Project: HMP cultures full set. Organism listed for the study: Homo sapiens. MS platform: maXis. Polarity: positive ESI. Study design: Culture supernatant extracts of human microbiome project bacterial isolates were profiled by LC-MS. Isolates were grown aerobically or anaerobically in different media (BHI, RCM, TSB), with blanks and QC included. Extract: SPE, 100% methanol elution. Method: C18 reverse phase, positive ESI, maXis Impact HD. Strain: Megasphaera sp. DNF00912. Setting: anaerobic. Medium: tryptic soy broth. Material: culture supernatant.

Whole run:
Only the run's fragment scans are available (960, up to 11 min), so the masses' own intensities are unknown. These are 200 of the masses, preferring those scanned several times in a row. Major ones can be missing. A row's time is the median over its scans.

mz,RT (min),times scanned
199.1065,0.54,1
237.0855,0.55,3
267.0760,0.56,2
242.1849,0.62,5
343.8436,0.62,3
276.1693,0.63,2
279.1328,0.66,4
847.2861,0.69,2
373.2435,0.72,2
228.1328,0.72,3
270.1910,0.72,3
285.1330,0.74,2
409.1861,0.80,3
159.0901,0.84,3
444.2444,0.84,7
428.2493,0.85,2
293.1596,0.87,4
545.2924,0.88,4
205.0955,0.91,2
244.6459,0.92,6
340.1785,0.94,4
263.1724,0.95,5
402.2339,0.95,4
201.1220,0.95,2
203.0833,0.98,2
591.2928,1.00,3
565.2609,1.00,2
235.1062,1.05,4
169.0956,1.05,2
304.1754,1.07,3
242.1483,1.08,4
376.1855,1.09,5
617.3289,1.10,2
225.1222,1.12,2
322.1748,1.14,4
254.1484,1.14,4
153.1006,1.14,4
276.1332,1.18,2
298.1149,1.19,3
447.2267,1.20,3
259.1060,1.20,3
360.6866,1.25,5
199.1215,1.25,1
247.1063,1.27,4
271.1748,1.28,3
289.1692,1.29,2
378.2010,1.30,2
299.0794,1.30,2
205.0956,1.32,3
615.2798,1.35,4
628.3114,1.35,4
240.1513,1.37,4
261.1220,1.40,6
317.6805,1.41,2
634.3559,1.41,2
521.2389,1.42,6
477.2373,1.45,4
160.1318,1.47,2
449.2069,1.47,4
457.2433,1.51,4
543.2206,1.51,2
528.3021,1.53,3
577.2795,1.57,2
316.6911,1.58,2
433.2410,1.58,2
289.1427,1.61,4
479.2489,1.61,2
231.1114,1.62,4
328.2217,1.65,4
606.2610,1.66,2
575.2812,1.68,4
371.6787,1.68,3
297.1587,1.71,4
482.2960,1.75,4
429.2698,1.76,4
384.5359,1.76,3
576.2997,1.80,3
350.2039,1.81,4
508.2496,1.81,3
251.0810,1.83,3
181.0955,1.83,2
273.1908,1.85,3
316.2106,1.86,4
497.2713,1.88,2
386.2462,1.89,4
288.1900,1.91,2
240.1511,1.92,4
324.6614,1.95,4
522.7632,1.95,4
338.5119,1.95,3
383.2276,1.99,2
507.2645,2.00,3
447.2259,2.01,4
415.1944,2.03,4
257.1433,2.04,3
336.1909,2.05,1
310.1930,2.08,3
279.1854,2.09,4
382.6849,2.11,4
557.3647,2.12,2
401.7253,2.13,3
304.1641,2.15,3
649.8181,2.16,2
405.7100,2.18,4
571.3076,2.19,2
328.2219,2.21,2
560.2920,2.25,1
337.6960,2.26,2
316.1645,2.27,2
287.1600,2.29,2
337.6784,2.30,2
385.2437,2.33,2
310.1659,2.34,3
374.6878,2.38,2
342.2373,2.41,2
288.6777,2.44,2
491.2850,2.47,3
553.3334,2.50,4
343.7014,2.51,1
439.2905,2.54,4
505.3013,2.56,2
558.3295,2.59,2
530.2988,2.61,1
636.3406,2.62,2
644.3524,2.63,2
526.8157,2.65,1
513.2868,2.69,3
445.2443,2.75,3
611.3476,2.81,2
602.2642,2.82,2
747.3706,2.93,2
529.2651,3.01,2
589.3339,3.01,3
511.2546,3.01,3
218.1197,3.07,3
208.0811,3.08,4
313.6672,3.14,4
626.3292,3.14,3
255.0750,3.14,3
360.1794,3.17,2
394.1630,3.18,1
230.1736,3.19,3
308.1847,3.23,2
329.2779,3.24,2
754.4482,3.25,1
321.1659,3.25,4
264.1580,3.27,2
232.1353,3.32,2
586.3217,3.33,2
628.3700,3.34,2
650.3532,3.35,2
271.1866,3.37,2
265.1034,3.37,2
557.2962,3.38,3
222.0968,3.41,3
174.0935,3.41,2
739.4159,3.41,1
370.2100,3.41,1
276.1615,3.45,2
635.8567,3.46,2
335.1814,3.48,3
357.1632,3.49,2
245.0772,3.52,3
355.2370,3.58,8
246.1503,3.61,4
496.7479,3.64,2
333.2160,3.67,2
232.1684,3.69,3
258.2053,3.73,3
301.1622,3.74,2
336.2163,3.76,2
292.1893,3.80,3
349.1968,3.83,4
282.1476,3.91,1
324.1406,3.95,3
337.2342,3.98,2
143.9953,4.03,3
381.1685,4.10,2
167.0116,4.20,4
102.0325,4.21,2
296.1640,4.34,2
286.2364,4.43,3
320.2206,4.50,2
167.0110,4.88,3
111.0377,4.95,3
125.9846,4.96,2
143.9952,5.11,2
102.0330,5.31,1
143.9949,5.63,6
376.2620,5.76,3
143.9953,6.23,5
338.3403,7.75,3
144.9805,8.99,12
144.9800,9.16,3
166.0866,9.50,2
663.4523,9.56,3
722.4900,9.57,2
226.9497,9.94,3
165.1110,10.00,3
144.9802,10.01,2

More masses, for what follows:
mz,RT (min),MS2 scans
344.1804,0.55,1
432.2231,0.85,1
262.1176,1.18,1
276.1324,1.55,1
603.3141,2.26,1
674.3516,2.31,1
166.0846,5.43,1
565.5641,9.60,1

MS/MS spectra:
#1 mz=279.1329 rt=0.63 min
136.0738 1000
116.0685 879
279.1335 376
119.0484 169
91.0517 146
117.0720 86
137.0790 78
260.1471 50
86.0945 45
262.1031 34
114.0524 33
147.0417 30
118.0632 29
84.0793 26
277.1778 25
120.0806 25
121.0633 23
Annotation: Neutral formula C14H18N2O4 ([M+H]+); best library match tyrosyl-proline, SMILES O=C(O)C1CCCN1C(=O)C(N)Cc1ccc(O)cc1. Class: Organic acids and derivatives > Carboxylic acids and derivatives.
Assigned peaks:
  84.0793 C5H10N+
  86.0945 C5H12N+
  116.0685 C5H10NO2+ from *N1CCCC1C(=O)O
  119.0484 C8H7O+
  121.0633 C8H9O+
  136.0738 C8H10NO+ tyrosine immonium
  147.0417 C9H7O2+
  262.1031 C14H16NO4+
  279.1335 C14H19N2O4+ (precursor)

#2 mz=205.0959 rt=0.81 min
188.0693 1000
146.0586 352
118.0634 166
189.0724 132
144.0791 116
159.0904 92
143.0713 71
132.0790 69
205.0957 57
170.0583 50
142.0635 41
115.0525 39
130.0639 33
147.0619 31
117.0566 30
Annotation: Level 2: Tryptophan | C11H12N2O2 | [M+H]+ | NC(Cc1c[nH]c2ccccc12)C(=O)O Could also be O=C(O)CNCc1c[nH]c2ccccc12. Belongs to Indoles and derivatives.
Assigned peaks:
  115.0525 C9H7+
  118.0634 C8H8N+
  130.0639 C9H8N+
  132.0790 C9H10N+
  142.0635 C10H8N+
  144.0791 C10H10N+
  146.0586 C9H8NO+
  159.0904 C10H11N2+
  170.0583 C11H8NO+
  188.0693 C11H10NO2+
  205.0957 C11H13N2O2+ (precursor)

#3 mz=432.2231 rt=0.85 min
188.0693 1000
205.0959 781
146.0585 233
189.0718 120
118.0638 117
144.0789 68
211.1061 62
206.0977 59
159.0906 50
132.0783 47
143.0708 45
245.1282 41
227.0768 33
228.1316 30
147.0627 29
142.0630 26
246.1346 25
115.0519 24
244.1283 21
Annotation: Tentatively CC(C)CC(NC(=O)C(N)CC(N)=O)C(=O)NC(Cc1c[nH]c2ccccc12)C(=O)O or a related isomer (C21H29N5O5, [M+H]+). Estimated probability 0.52. Class: Polypeptides.
Assigned peaks:
  118.0638 C8H8N+
  144.0789 C10H10N+
  146.0585 C9H8NO+
  159.0906 C10H11N2+
  188.0693 C11H10NO2+
  205.0959 C11H13N2O2+
  211.1061 C10H15N2O3+
Structure candidates for C21H29N5O5 [M+H]+, most likely first:
  CC(C)CC(NC(=O)C(N)CC(N)=O)C(=O)NC(Cc1c[nH]c2ccccc12)C(=O)O: 23%
  CCC(C)C(NC(=O)C(N)CC(N)=O)C(=O)NC(Cc1c[nH]c2ccccc12)C(=O)O: 7%
  not listed: 70%

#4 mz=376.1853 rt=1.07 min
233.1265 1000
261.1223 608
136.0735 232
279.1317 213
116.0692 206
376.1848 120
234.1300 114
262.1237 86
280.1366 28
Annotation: [M+H]+ of C19H25N3O5; probably Pro-Tyr-Pro, O=C(NC(Cc1ccc(O)cc1)C(=O)N1CCCC1C(=O)O)C1CCCN1 or a near isomer. Estimated probability 0.74.
Assigned peaks:
  116.0692 C5H10NO2+
  136.0735 C8H10NO+
  233.1265 C13H17N2O2+
  261.1223 C14H17N2O3+
  279.1317 C14H19N2O4+
  376.1848 C19H26N3O5+ (precursor)

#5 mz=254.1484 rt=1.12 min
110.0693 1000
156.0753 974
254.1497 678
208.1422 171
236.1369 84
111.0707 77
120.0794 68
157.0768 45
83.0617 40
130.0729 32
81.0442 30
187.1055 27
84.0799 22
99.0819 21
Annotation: Putatively His-C6:0 (C12H19N3O3, [M+H]+): CCCCCC(=O)NC(Cc1ncc[nH]1)C(=O)O Ambiguous: CCCCCC(=O)NC(Cc1c[nH]cn1)C(=O)O fits too.
Assigned peaks:
  110.0693 C5H8N3+
  156.0753 C6H10N3O2+
  208.1422 C11H18N3O+
  254.1497 C12H20N3O3+ (precursor)

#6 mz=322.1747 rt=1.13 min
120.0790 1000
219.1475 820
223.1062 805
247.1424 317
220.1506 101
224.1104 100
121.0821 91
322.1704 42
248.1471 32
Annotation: [M+H]+ of C16H23N3O4; probably Val-Phe-Gly, CC(C)C(N)C(=O)NC(Cc1ccccc1)C(=O)NCC(=O)O or a near isomer. Estimated probability 0.79. Class: Polypeptides.
Assigned peaks:
  219.1475 C13H19N2O+
  223.1062 C11H15N2O3+
  247.1424 C14H19N2O2+
  322.1704 C16H24N3O4+ (precursor)

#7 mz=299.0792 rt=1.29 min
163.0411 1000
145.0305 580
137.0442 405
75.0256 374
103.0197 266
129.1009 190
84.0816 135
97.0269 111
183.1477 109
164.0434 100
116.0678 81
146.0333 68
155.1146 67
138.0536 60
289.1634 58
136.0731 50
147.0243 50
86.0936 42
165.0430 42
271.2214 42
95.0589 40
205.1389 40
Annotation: Likely 5'-Methylthioinosine, CSCC1OC(n2cnc3c(=O)[nH]cnc32)C(O)C1O (C11H14N4O4S, [M+H]+). Estimated probability 0.71.
Assigned peaks:
  75.0256 C3H7S+
  97.0269 C5H5O2+
  103.0197 C4H7OS+
  137.0442 C5H5N4O+ from *n1cnc2c(=O)[nH]cnc21
  138.0536 C7H8NO2+
  145.0305 C6H9O2S+
  147.0243 C9H7S+
  163.0411 C6H11O3S+ from *C1OC(CSC)C(O)C1O
Structure candidates for C11H14N4O4S [M+H]+, most likely first:
  5'-Methylthioinosine, CSCC1OC(n2cnc3c(=O)[nH]cnc32)C(O)C1O: 71%
  not listed: 29%

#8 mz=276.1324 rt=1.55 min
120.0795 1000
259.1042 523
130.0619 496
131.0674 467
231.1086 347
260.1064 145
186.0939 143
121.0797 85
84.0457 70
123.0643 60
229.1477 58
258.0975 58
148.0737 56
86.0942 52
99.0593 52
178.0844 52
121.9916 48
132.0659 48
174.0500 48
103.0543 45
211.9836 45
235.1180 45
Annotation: [M+H]+ of C14H17N3O3; probably Cyclo(S-Phe-S-Gln), NC(=O)CCC1NC(=O)C(Cc2ccccc2)NC1=O or a near isomer. Estimated probability 0.71. Class: Carboxylic acids and derivatives.
Assigned peaks:
  103.0543 C8H7+
  148.0737 C9H10NO+
  178.0844 C10H12NO2+
  259.1042 C14H15N2O3+

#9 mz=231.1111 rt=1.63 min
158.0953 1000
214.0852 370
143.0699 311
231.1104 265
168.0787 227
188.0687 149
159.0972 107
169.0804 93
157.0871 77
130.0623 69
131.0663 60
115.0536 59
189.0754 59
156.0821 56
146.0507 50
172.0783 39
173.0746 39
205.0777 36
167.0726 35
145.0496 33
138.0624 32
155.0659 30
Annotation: Likely Tetrahydroharman-3-carboxylic acid, CC1NC(C(=O)O)Cc2c1[nH]c1ccccc21 (C13H14N2O2, [M+H]+). Estimated probability 0.83. Class: Harmala alkaloids.
Assigned peaks:
  115.0536 C9H7+
  158.0953 C11H12N+
  168.0787 C12H10N+
  188.0687 C11H10NO2+
  214.0852 C13H12NO2+
  231.1104 C13H15N2O2+ (precursor)
Structure candidates for C13H14N2O2 [M+H]+, most likely first:
  Tetrahydroharman-3-carboxylic acid, CC1NC(C(=O)O)Cc2c1[nH]c1ccccc21: 83%
  not listed: 17%

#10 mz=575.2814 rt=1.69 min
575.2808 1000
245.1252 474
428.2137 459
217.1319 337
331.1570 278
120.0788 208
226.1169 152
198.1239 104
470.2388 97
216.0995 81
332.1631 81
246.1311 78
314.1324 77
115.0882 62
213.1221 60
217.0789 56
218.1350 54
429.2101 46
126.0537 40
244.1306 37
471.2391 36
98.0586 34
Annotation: [M+H]+ of C27H38N6O8; probably NC(=O)CCC(NC(=O)C1CCCN1C(=O)C1CCCN1C(=O)C(N)Cc1ccccc1)C(=O)NC(CO)C(=O)O or a near isomer. Estimated probability 0.75. Class: Polypeptides.
Assigned peaks:
  98.0586 C5H8NO+
  126.0537 C6H8NO2+
  213.1221 C10H17N2O3+
  216.0995 C13H14NO2+
  217.0789 C8H13N2O5+
  217.1319 C13H17N2O+
  226.1169 C10H16N3O3+
  244.1306 C15H18NO2+
  245.1252 C14H17N2O2+
  314.1324 C13H20N3O6+
  331.1570 C13H23N4O6+
  428.2137 C23H30N3O5+
  429.2101 C22H29N4O5+
  471.2391 C21H35N4O8+
  575.2808 C27H39N6O8+ (precursor)

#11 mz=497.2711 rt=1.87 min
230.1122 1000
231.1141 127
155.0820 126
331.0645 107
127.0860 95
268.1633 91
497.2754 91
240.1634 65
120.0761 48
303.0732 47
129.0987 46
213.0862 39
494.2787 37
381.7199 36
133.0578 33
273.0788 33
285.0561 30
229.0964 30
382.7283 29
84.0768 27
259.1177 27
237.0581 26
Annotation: Tentatively CCC(C)C(NC(=O)C1CCCN1C(=O)CN)C(=O)N1CCCC1C(=O)NC(CC(N)=O)C(=O)O or a related isomer (C22H36N6O7, [M+H]+). Estimated probability 0.52. Class: Polypeptides.
Assigned peaks:
  127.0860 C6H11N2O+
  230.1122 C9H16N3O4+
  240.1634 C7H22N5O4+
  268.1633 C13H22N3O3+

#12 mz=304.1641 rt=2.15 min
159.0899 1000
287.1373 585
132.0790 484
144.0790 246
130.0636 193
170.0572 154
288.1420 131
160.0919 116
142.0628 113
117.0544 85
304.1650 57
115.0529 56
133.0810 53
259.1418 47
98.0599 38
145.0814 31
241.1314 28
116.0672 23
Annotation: [M+H]+ of C16H21N3O3; probably tryptophylvaline, CC(C)C(NC(=O)C(N)Cc1c[nH]c2ccccc12)C(=O)O or a near isomer. Estimated probability 0.73. Class: Carboxylic acids and derivatives.
Assigned peaks:
  115.0529 C9H7+
  117.0544 C5H9O3+
  130.0636 C9H8N+
  132.0790 C9H10N+
  142.0628 C10H8N+
  144.0790 C10H10N+
  159.0899 C10H11N2+
  170.0572 C11H8NO+
  259.1418 C15H19N2O2+
  287.1373 C16H19N2O3+
  304.1650 C16H22N3O3+ (precursor)

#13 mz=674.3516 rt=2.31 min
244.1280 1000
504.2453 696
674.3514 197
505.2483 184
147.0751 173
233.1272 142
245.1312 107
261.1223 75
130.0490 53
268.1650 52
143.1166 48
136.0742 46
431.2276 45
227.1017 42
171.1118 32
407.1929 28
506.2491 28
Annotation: Tentatively CC(N)C(=O)NC(C(=O)N1CCCC1C(=O)NC(Cc1ccc(O)cc1)C(=O)N1CCCC1C(=O)NC(CCC(N)=O)C(=O)O)C(C)C or a related isomer (C32H47N7O9, [M+H]+). Estimated probability 0.51.
Assigned peaks:
  130.0490 C5H8NO3+
  136.0742 C8H10NO+
  143.1166 C7H15N2O+
  147.0751 C5H11N2O3+
  233.1272 C13H17N2O2+
  261.1223 C14H17N2O3+
  504.2453 C29H34N3O5+
  674.3514 C32H48N7O9+ (precursor)

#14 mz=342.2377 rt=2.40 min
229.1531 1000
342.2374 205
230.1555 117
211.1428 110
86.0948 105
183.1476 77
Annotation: Neutral formula C17H31N3O4 ([M+H]+); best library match diprotin A, SMILES O=C(NC(C(=O)O)C(C)CC)C1CCCN1C(=O)C(N)C(C)CC. A positional isomer or stereoisomer could give the same spectrum. Belongs to Carboxylic acids and derivatives.
Assigned peaks:
  86.0948 C5H12N+
  183.1476 C10H19N2O+
  211.1428 C11H19N2O2+
  229.1531 C11H21N2O3+
  342.2374 C17H32N3O4+ (precursor)

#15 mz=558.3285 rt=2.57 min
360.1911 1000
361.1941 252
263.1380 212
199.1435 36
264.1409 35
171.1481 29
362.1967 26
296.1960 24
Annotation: [M+H]+ of C29H43N5O6; probably CC(C)C(N)C(=O)NC(C(=O)N1CCCC1C(=O)N1CCCC1C(=O)NC(Cc1ccccc1)C(=O)O)C(C)C or a near isomer. Estimated probability 0.78. Class: Polypeptides.
Assigned peaks:
  263.1380 C14H19N2O3+
  360.1911 C21H28O5+•

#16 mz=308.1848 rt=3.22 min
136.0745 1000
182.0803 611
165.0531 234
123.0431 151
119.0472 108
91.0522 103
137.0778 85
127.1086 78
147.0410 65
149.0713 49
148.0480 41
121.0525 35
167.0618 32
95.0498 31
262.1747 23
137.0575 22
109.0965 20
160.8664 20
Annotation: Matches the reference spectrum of Tyr-C8:0. Formula C17H25NO4, ion [M+H]+, structure C(Cc1ccc(O)cc1)(NC(=O)CCCCCCC)C(=O)O. (Organic acids and derivatives / Carboxylic acids and derivatives).
Assigned peaks:
  91.0522 C7H7+ benzyl/tropylium
  119.0472 C8H7O+
  123.0431 C7H7O2+
  136.0745 C8H10NO+ tyrosine immonium
  165.0531 C9H9O3+ from *C(Cc1ccc(O)cc1)C(=O)O
  182.0803 C9H12NO3+ from *NC(Cc1ccc(O)cc1)C(=O)O

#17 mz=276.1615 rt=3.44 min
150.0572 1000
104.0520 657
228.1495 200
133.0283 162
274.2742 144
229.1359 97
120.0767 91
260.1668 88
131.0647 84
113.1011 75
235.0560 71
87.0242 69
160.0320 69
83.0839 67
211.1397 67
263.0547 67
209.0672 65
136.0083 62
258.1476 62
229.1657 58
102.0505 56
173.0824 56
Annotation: Likely Met-C8:0, CCCCCCCC(=O)NC(CCSC)C(=O)O (C13H25NO3S, [M+H]+). Estimated probability 0.82. Class: Carboxylic acids and derivatives.
Assigned peaks:
  83.0839 C6H11+
  104.0520 C4H10NS+
  150.0572 C5H12NO2S+ from *NC(CCSC)C(=O)O
Structure candidates for C13H25NO3S [M+H]+, most likely first:
  Met-C8:0, CCCCCCCC(=O)NC(CCSC)C(=O)O: 82%
  not listed: 18%

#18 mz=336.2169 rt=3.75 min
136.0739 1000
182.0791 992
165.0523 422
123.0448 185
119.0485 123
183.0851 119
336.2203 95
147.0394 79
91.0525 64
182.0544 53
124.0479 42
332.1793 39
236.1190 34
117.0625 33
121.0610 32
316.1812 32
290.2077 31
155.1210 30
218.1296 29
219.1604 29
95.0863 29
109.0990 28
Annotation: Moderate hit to C10:0 N-Acyl Tyrosine, CCCCCCCCCC(=O)NC(Cc1ccc(O)cc1)C(=O)O; C19H29NO4 as [M+H]+. The formula is firmer than the structure. Class: Carboxylic acids and derivatives.
Assigned peaks:
  91.0525 C7H7+
  119.0485 C8H7O+
  136.0739 C8H10NO+
  165.0523 C9H9O3+
  182.0791 C9H12NO3+
  290.2077 C18H28NO2+

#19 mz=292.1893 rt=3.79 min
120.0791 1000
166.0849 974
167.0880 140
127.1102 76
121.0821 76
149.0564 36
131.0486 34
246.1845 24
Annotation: Phe-C8:0, C17H25NO3, [M+H]+, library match (level 2). SMILES CCCCCCCC(=O)NC(Cc1ccccc1)C(=O)O.
Assigned peaks:
  127.1102 C8H15O+ from *C(=O)CCCCCCC
  131.0486 C9H7O+
  166.0849 C9H12NO2+ from *NC(Cc1ccccc1)C(=O)O
  246.1845 C16H24NO+

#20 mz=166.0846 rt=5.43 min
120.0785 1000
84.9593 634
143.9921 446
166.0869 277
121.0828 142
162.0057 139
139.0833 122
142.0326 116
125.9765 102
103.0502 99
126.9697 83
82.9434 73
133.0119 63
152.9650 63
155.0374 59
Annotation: [M+H]+ of C9H11NO2; best candidate, uncertain: Phenylalanine, NC(Cc1ccccc1)C(=O)O. Some main peaks are unassigned, so the spectrum may be mixed.

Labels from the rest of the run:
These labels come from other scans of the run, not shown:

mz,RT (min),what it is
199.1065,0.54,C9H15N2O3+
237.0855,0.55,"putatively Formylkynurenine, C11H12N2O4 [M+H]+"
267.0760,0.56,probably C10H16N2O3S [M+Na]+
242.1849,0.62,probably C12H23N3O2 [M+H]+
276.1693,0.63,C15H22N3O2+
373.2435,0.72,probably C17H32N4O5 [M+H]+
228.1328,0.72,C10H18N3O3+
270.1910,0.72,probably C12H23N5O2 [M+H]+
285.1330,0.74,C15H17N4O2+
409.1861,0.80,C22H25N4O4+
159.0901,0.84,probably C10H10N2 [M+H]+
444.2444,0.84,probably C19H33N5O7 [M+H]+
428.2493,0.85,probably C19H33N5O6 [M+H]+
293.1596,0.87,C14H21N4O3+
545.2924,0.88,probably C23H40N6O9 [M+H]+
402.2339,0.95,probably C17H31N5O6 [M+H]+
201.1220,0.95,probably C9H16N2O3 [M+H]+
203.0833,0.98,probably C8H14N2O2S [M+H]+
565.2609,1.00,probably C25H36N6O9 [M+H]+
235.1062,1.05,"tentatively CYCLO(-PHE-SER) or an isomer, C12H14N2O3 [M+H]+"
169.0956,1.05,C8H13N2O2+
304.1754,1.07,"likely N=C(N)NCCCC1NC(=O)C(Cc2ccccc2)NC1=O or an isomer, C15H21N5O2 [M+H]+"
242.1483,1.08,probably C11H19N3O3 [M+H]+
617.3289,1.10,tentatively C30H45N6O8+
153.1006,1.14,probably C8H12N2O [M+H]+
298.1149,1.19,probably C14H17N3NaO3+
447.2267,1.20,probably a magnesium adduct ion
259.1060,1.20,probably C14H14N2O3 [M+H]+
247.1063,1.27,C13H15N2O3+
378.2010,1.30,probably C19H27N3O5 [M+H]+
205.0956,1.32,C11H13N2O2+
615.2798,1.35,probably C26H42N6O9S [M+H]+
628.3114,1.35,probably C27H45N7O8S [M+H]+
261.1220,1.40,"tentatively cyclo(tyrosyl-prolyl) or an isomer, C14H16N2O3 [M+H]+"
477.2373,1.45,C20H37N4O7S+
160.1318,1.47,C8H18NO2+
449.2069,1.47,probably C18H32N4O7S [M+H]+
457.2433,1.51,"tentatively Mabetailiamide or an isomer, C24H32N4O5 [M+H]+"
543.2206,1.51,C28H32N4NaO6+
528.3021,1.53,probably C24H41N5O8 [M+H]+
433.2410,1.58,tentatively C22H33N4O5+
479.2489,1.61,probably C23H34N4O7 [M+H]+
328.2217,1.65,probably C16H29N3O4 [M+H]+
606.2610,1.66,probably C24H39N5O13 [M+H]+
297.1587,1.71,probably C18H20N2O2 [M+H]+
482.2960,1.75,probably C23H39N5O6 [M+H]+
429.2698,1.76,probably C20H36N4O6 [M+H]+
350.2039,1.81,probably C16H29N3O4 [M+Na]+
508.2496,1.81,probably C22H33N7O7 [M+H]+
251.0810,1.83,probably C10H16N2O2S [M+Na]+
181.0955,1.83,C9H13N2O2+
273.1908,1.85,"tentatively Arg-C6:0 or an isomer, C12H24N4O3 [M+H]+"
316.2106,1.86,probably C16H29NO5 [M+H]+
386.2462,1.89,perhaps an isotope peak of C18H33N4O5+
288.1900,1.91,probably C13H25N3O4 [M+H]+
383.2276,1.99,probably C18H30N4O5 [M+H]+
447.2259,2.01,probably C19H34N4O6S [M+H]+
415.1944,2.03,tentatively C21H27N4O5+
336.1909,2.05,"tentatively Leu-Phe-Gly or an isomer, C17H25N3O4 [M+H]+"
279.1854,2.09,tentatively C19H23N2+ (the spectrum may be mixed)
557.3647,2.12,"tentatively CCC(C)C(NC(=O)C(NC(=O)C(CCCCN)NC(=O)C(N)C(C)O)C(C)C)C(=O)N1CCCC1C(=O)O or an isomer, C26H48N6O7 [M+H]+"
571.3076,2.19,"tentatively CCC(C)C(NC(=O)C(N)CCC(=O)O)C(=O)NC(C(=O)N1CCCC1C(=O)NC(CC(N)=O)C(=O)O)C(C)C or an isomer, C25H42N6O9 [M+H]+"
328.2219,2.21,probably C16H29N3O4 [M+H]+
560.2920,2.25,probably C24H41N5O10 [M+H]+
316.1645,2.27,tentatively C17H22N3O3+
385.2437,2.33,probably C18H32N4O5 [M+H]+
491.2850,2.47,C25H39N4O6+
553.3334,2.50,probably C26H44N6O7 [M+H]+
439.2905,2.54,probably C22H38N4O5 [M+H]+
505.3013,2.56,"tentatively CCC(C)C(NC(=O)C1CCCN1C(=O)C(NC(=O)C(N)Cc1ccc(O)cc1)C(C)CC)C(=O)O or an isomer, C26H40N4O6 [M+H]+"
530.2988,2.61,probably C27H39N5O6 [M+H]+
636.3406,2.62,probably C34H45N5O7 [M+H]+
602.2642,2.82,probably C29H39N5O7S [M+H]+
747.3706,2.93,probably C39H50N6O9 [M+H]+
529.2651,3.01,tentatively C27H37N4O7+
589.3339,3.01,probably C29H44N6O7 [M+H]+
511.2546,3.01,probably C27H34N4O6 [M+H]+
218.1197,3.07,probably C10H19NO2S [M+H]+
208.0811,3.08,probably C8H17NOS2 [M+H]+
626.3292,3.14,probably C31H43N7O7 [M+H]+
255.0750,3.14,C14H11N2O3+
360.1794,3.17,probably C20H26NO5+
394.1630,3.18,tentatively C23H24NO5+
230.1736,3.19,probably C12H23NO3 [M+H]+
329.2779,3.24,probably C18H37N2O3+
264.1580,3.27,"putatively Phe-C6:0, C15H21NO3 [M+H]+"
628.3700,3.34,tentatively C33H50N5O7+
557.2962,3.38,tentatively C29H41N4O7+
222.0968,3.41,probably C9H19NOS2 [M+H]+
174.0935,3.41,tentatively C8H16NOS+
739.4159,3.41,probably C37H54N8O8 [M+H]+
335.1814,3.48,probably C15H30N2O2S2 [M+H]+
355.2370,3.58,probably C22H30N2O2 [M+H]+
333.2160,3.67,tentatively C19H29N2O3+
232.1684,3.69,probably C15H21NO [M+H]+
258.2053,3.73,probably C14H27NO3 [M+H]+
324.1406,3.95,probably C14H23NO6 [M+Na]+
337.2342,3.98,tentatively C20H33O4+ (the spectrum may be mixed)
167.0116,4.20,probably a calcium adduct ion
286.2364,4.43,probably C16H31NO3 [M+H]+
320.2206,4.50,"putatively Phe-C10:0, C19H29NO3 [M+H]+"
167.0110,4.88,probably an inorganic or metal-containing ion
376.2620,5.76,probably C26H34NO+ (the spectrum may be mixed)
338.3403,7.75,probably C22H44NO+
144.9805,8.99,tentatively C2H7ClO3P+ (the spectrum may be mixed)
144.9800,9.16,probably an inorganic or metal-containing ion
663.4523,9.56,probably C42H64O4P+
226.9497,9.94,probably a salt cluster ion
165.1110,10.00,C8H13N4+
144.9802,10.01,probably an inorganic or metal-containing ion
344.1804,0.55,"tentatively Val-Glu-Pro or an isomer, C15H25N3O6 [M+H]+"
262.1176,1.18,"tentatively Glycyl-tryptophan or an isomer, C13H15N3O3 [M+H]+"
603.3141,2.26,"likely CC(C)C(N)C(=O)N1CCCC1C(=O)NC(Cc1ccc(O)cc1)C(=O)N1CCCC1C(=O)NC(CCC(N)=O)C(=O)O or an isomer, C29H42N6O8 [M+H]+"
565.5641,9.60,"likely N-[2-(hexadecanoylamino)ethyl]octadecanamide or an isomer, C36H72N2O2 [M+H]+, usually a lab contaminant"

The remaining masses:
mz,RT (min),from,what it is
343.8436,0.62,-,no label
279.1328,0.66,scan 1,"putatively tyrosyl-proline, C14H18N2O4 [M+H]+"
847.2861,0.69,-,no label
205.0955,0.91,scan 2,"putatively Tryptophan or an isomer, C11H12N2O2 [M+H]+"
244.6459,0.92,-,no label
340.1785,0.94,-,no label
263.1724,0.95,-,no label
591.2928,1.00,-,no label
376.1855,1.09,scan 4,"likely Pro-Tyr-Pro or an isomer, C19H25N3O5 [M+H]+"
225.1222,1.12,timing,probably [M+H-NH3]+ of the molecule that gives 242.1483 (C11H19N3O3)
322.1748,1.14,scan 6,"likely Val-Phe-Gly or an isomer, C16H23N3O4 [M+H]+"
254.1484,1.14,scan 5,"putatively His-C6:0 or an isomer, C12H19N3O3 [M+H]+"
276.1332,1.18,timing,probably [M+NH4]+ of the molecule that gives 259.1060 (C14H14N2O3)
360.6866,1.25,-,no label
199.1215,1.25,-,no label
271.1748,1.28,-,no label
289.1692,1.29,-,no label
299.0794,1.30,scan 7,"likely 5'-Methylthioinosine, C11H14N4O4S [M+H]+"
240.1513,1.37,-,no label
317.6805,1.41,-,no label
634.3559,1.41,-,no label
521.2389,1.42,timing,probably [2M+H]+ of the molecule that gives 261.1220 (tentatively cyclo(tyrosyl-prolyl) or an isomer)
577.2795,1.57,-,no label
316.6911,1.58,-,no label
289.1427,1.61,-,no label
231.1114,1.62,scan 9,"likely Tetrahydroharman-3-carboxylic acid, C13H14N2O2 [M+H]+"
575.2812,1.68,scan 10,"likely NC(=O)CCC(NC(=O)C1CCCN1C(=O)C1CCCN1C(=O)C(N)Cc1ccccc1)C(=O)NC(CO)C(=O)O or an isomer, C27H38N6O8 [M+H]+"
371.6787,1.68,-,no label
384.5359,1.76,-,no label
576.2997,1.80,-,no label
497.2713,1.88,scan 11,"tentatively CCC(C)C(NC(=O)C1CCCN1C(=O)CN)C(=O)N1CCCC1C(=O)NC(CC(N)=O)C(=O)O or an isomer, C22H36N6O7 [M+H]+"
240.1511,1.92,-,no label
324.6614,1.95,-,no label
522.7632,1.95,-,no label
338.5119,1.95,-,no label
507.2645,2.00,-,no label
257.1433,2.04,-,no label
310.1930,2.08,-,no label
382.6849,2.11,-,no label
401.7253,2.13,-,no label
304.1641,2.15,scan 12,"likely tryptophylvaline or an isomer, C16H21N3O3 [M+H]+"
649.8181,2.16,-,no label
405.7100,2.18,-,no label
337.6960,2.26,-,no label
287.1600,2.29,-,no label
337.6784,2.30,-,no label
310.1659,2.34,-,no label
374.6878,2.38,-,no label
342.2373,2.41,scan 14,"putatively diprotin A or an isomer, C17H31N3O4 [M+H]+"
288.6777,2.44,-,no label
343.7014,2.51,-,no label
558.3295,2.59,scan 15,"likely CC(C)C(N)C(=O)NC(C(=O)N1CCCC1C(=O)N1CCCC1C(=O)NC(Cc1ccccc1)C(=O)O)C(C)C or an isomer, C29H43N5O6 [M+H]+"
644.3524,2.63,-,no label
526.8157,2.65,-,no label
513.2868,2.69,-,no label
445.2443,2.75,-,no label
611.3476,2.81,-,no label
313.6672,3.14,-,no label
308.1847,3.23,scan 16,"putatively Tyr-C8:0, C17H25NO4 [M+H]+"
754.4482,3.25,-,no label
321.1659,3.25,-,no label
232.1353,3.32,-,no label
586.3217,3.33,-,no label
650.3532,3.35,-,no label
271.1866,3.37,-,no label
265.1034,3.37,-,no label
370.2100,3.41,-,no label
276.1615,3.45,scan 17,"likely Met-C8:0, C13H25NO3S [M+H]+"
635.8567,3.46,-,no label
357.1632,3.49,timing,probably [M+Na]+ of the molecule that gives 335.1814 (C15H30N2O2S2)
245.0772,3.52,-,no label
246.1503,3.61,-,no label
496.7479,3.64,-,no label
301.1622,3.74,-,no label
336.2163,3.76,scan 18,"tentatively C10:0 N-Acyl Tyrosine or an isomer, C19H29NO4 [M+H]+"
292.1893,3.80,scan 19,"putatively Phe-C8:0, C17H25NO3 [M+H]+"
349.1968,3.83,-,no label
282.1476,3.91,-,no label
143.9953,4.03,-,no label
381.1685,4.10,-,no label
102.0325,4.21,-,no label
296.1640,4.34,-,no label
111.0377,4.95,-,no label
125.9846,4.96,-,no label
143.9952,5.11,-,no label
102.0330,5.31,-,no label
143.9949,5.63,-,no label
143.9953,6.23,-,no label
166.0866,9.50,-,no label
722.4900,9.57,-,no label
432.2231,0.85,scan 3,"tentatively CC(C)CC(NC(=O)C(N)CC(N)=O)C(=O)NC(Cc1c[nH]c2ccccc12)C(=O)O or an isomer, C21H29N5O5 [M+H]+"
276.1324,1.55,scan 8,"likely Cyclo(S-Phe-S-Gln) or an isomer, C14H17N3O3 [M+H]+"
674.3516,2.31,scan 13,"tentatively CC(N)C(=O)NC(C(=O)N1CCCC1C(=O)NC(Cc1ccc(O)cc1)C(=O)N1CCCC1C(=O)NC(CCC(N)=O)C(=O)O)C(C)C or an isomer, C32H47N7O9 [M+H]+"
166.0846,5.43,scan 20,"tentatively Phenylalanine, C9H11NO2 [M+H]+ (the spectrum may be mixed)"

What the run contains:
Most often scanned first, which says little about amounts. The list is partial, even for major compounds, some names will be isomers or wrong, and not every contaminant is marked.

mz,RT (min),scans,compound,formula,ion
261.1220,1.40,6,tentatively cyclo(tyrosyl-prolyl) or an isomer,C14H16N2O3,[M+H]+
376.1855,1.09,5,likely Pro-Tyr-Pro or an isomer,C19H25N3O5,[M+H]+
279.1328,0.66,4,putatively tyrosyl-proline,C14H18N2O4,[M+H]+
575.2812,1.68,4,likely NC(=O)CCC(NC(=O)C1CCCN1C(=O)C1CCCN1C(=O)C(N)Cc1ccccc1)C(=O)NC(CO)C(=O)O or an isomer,C27H38N6O8,[M+H]+
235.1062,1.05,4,tentatively CYCLO(-PHE-SER) or an isomer,C12H14N2O3,[M+H]+
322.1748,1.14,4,likely Val-Phe-Gly or an isomer,C16H23N3O4,[M+H]+
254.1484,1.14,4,putatively His-C6:0 or an isomer,C12H19N3O3,[M+H]+
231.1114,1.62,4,likely Tetrahydroharman-3-carboxylic acid,C13H14N2O2,[M+H]+
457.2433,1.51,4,tentatively Mabetailiamide or an isomer,C24H32N4O5,[M+H]+
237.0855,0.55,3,putatively Formylkynurenine,C11H12N2O4,[M+H]+
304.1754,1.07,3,likely N=C(N)NCCCC1NC(=O)C(Cc2ccccc2)NC1=O or an isomer,C15H21N5O2,[M+H]+
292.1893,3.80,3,putatively Phe-C8:0,C17H25NO3,[M+H]+
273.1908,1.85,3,tentatively Arg-C6:0 or an isomer,C12H24N4O3,[M+H]+
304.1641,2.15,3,likely tryptophylvaline or an isomer,C16H21N3O3,[M+H]+
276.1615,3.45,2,likely Met-C8:0,C13H25NO3S,[M+H]+
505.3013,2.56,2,tentatively CCC(C)C(NC(=O)C1CCCN1C(=O)C(NC(=O)C(N)Cc1ccc(O)cc1)C(C)CC)C(=O)O or an isomer,C26H40N4O6,[M+H]+
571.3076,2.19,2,tentatively CCC(C)C(NC(=O)C(N)CCC(=O)O)C(=O)NC(C(=O)N1CCCC1C(=O)NC(CC(N)=O)C(=O)O)C(C)C or an isomer,C25H42N6O9,[M+H]+
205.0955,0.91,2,putatively Tryptophan or an isomer,C11H12N2O2,[M+H]+
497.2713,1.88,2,tentatively CCC(C)C(NC(=O)C1CCCN1C(=O)CN)C(=O)N1CCCC1C(=O)NC(CC(N)=O)C(=O)O or an isomer,C22H36N6O7,[M+H]+
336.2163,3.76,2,tentatively C10:0 N-Acyl Tyrosine or an isomer,C19H29NO4,[M+H]+
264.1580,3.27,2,putatively Phe-C6:0,C15H21NO3,[M+H]+
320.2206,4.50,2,putatively Phe-C10:0,C19H29NO3,[M+H]+
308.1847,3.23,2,putatively Tyr-C8:0,C17H25NO4,[M+H]+
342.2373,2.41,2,putatively diprotin A or an isomer,C17H31N3O4,[M+H]+
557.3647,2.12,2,tentatively CCC(C)C(NC(=O)C(NC(=O)C(CCCCN)NC(=O)C(N)C(C)O)C(C)C)C(=O)N1CCCC1C(=O)O or an isomer,C26H48N6O7,[M+H]+
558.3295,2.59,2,likely CC(C)C(N)C(=O)NC(C(=O)N1CCCC1C(=O)N1CCCC1C(=O)NC(Cc1ccccc1)C(=O)O)C(C)C or an isomer,C29H43N5O6,[M+H]+
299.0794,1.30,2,likely 5'-Methylthioinosine,C11H14N4O4S,[M+H]+
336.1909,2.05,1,tentatively Leu-Phe-Gly or an isomer,C17H25N3O4,[M+H]+
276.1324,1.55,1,likely Cyclo(S-Phe-S-Gln) or an isomer,C14H17N3O3,[M+H]+
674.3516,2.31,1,tentatively CC(N)C(=O)NC(C(=O)N1CCCC1C(=O)NC(Cc1ccc(O)cc1)C(=O)N1CCCC1C(=O)NC(CCC(N)=O)C(=O)O)C(C)C or an isomer,C32H47N7O9,[M+H]+
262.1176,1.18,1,tentatively Glycyl-tryptophan or an isomer,C13H15N3O3,[M+H]+
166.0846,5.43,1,tentatively Phenylalanine (the spectrum may be mixed),C9H11NO2,[M+H]+
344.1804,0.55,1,tentatively Val-Glu-Pro or an isomer,C15H25N3O6,[M+H]+
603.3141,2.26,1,likely CC(C)C(N)C(=O)N1CCCC1C(=O)NC(Cc1ccc(O)cc1)C(=O)N1CCCC1C(=O)NC(CCC(N)=O)C(=O)O or an isomer,C29H42N6O8,[M+H]+
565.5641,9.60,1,"likely N-[2-(hexadecanoylamino)ethyl]octadecanamide or an isomer, usually a lab contaminant",C36H72N2O2,[M+H]+
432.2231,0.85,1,tentatively CC(C)CC(NC(=O)C(N)CC(N)=O)C(=O)NC(Cc1c[nH]c2ccccc12)C(=O)O or an isomer,C21H29N5O5,[M+H]+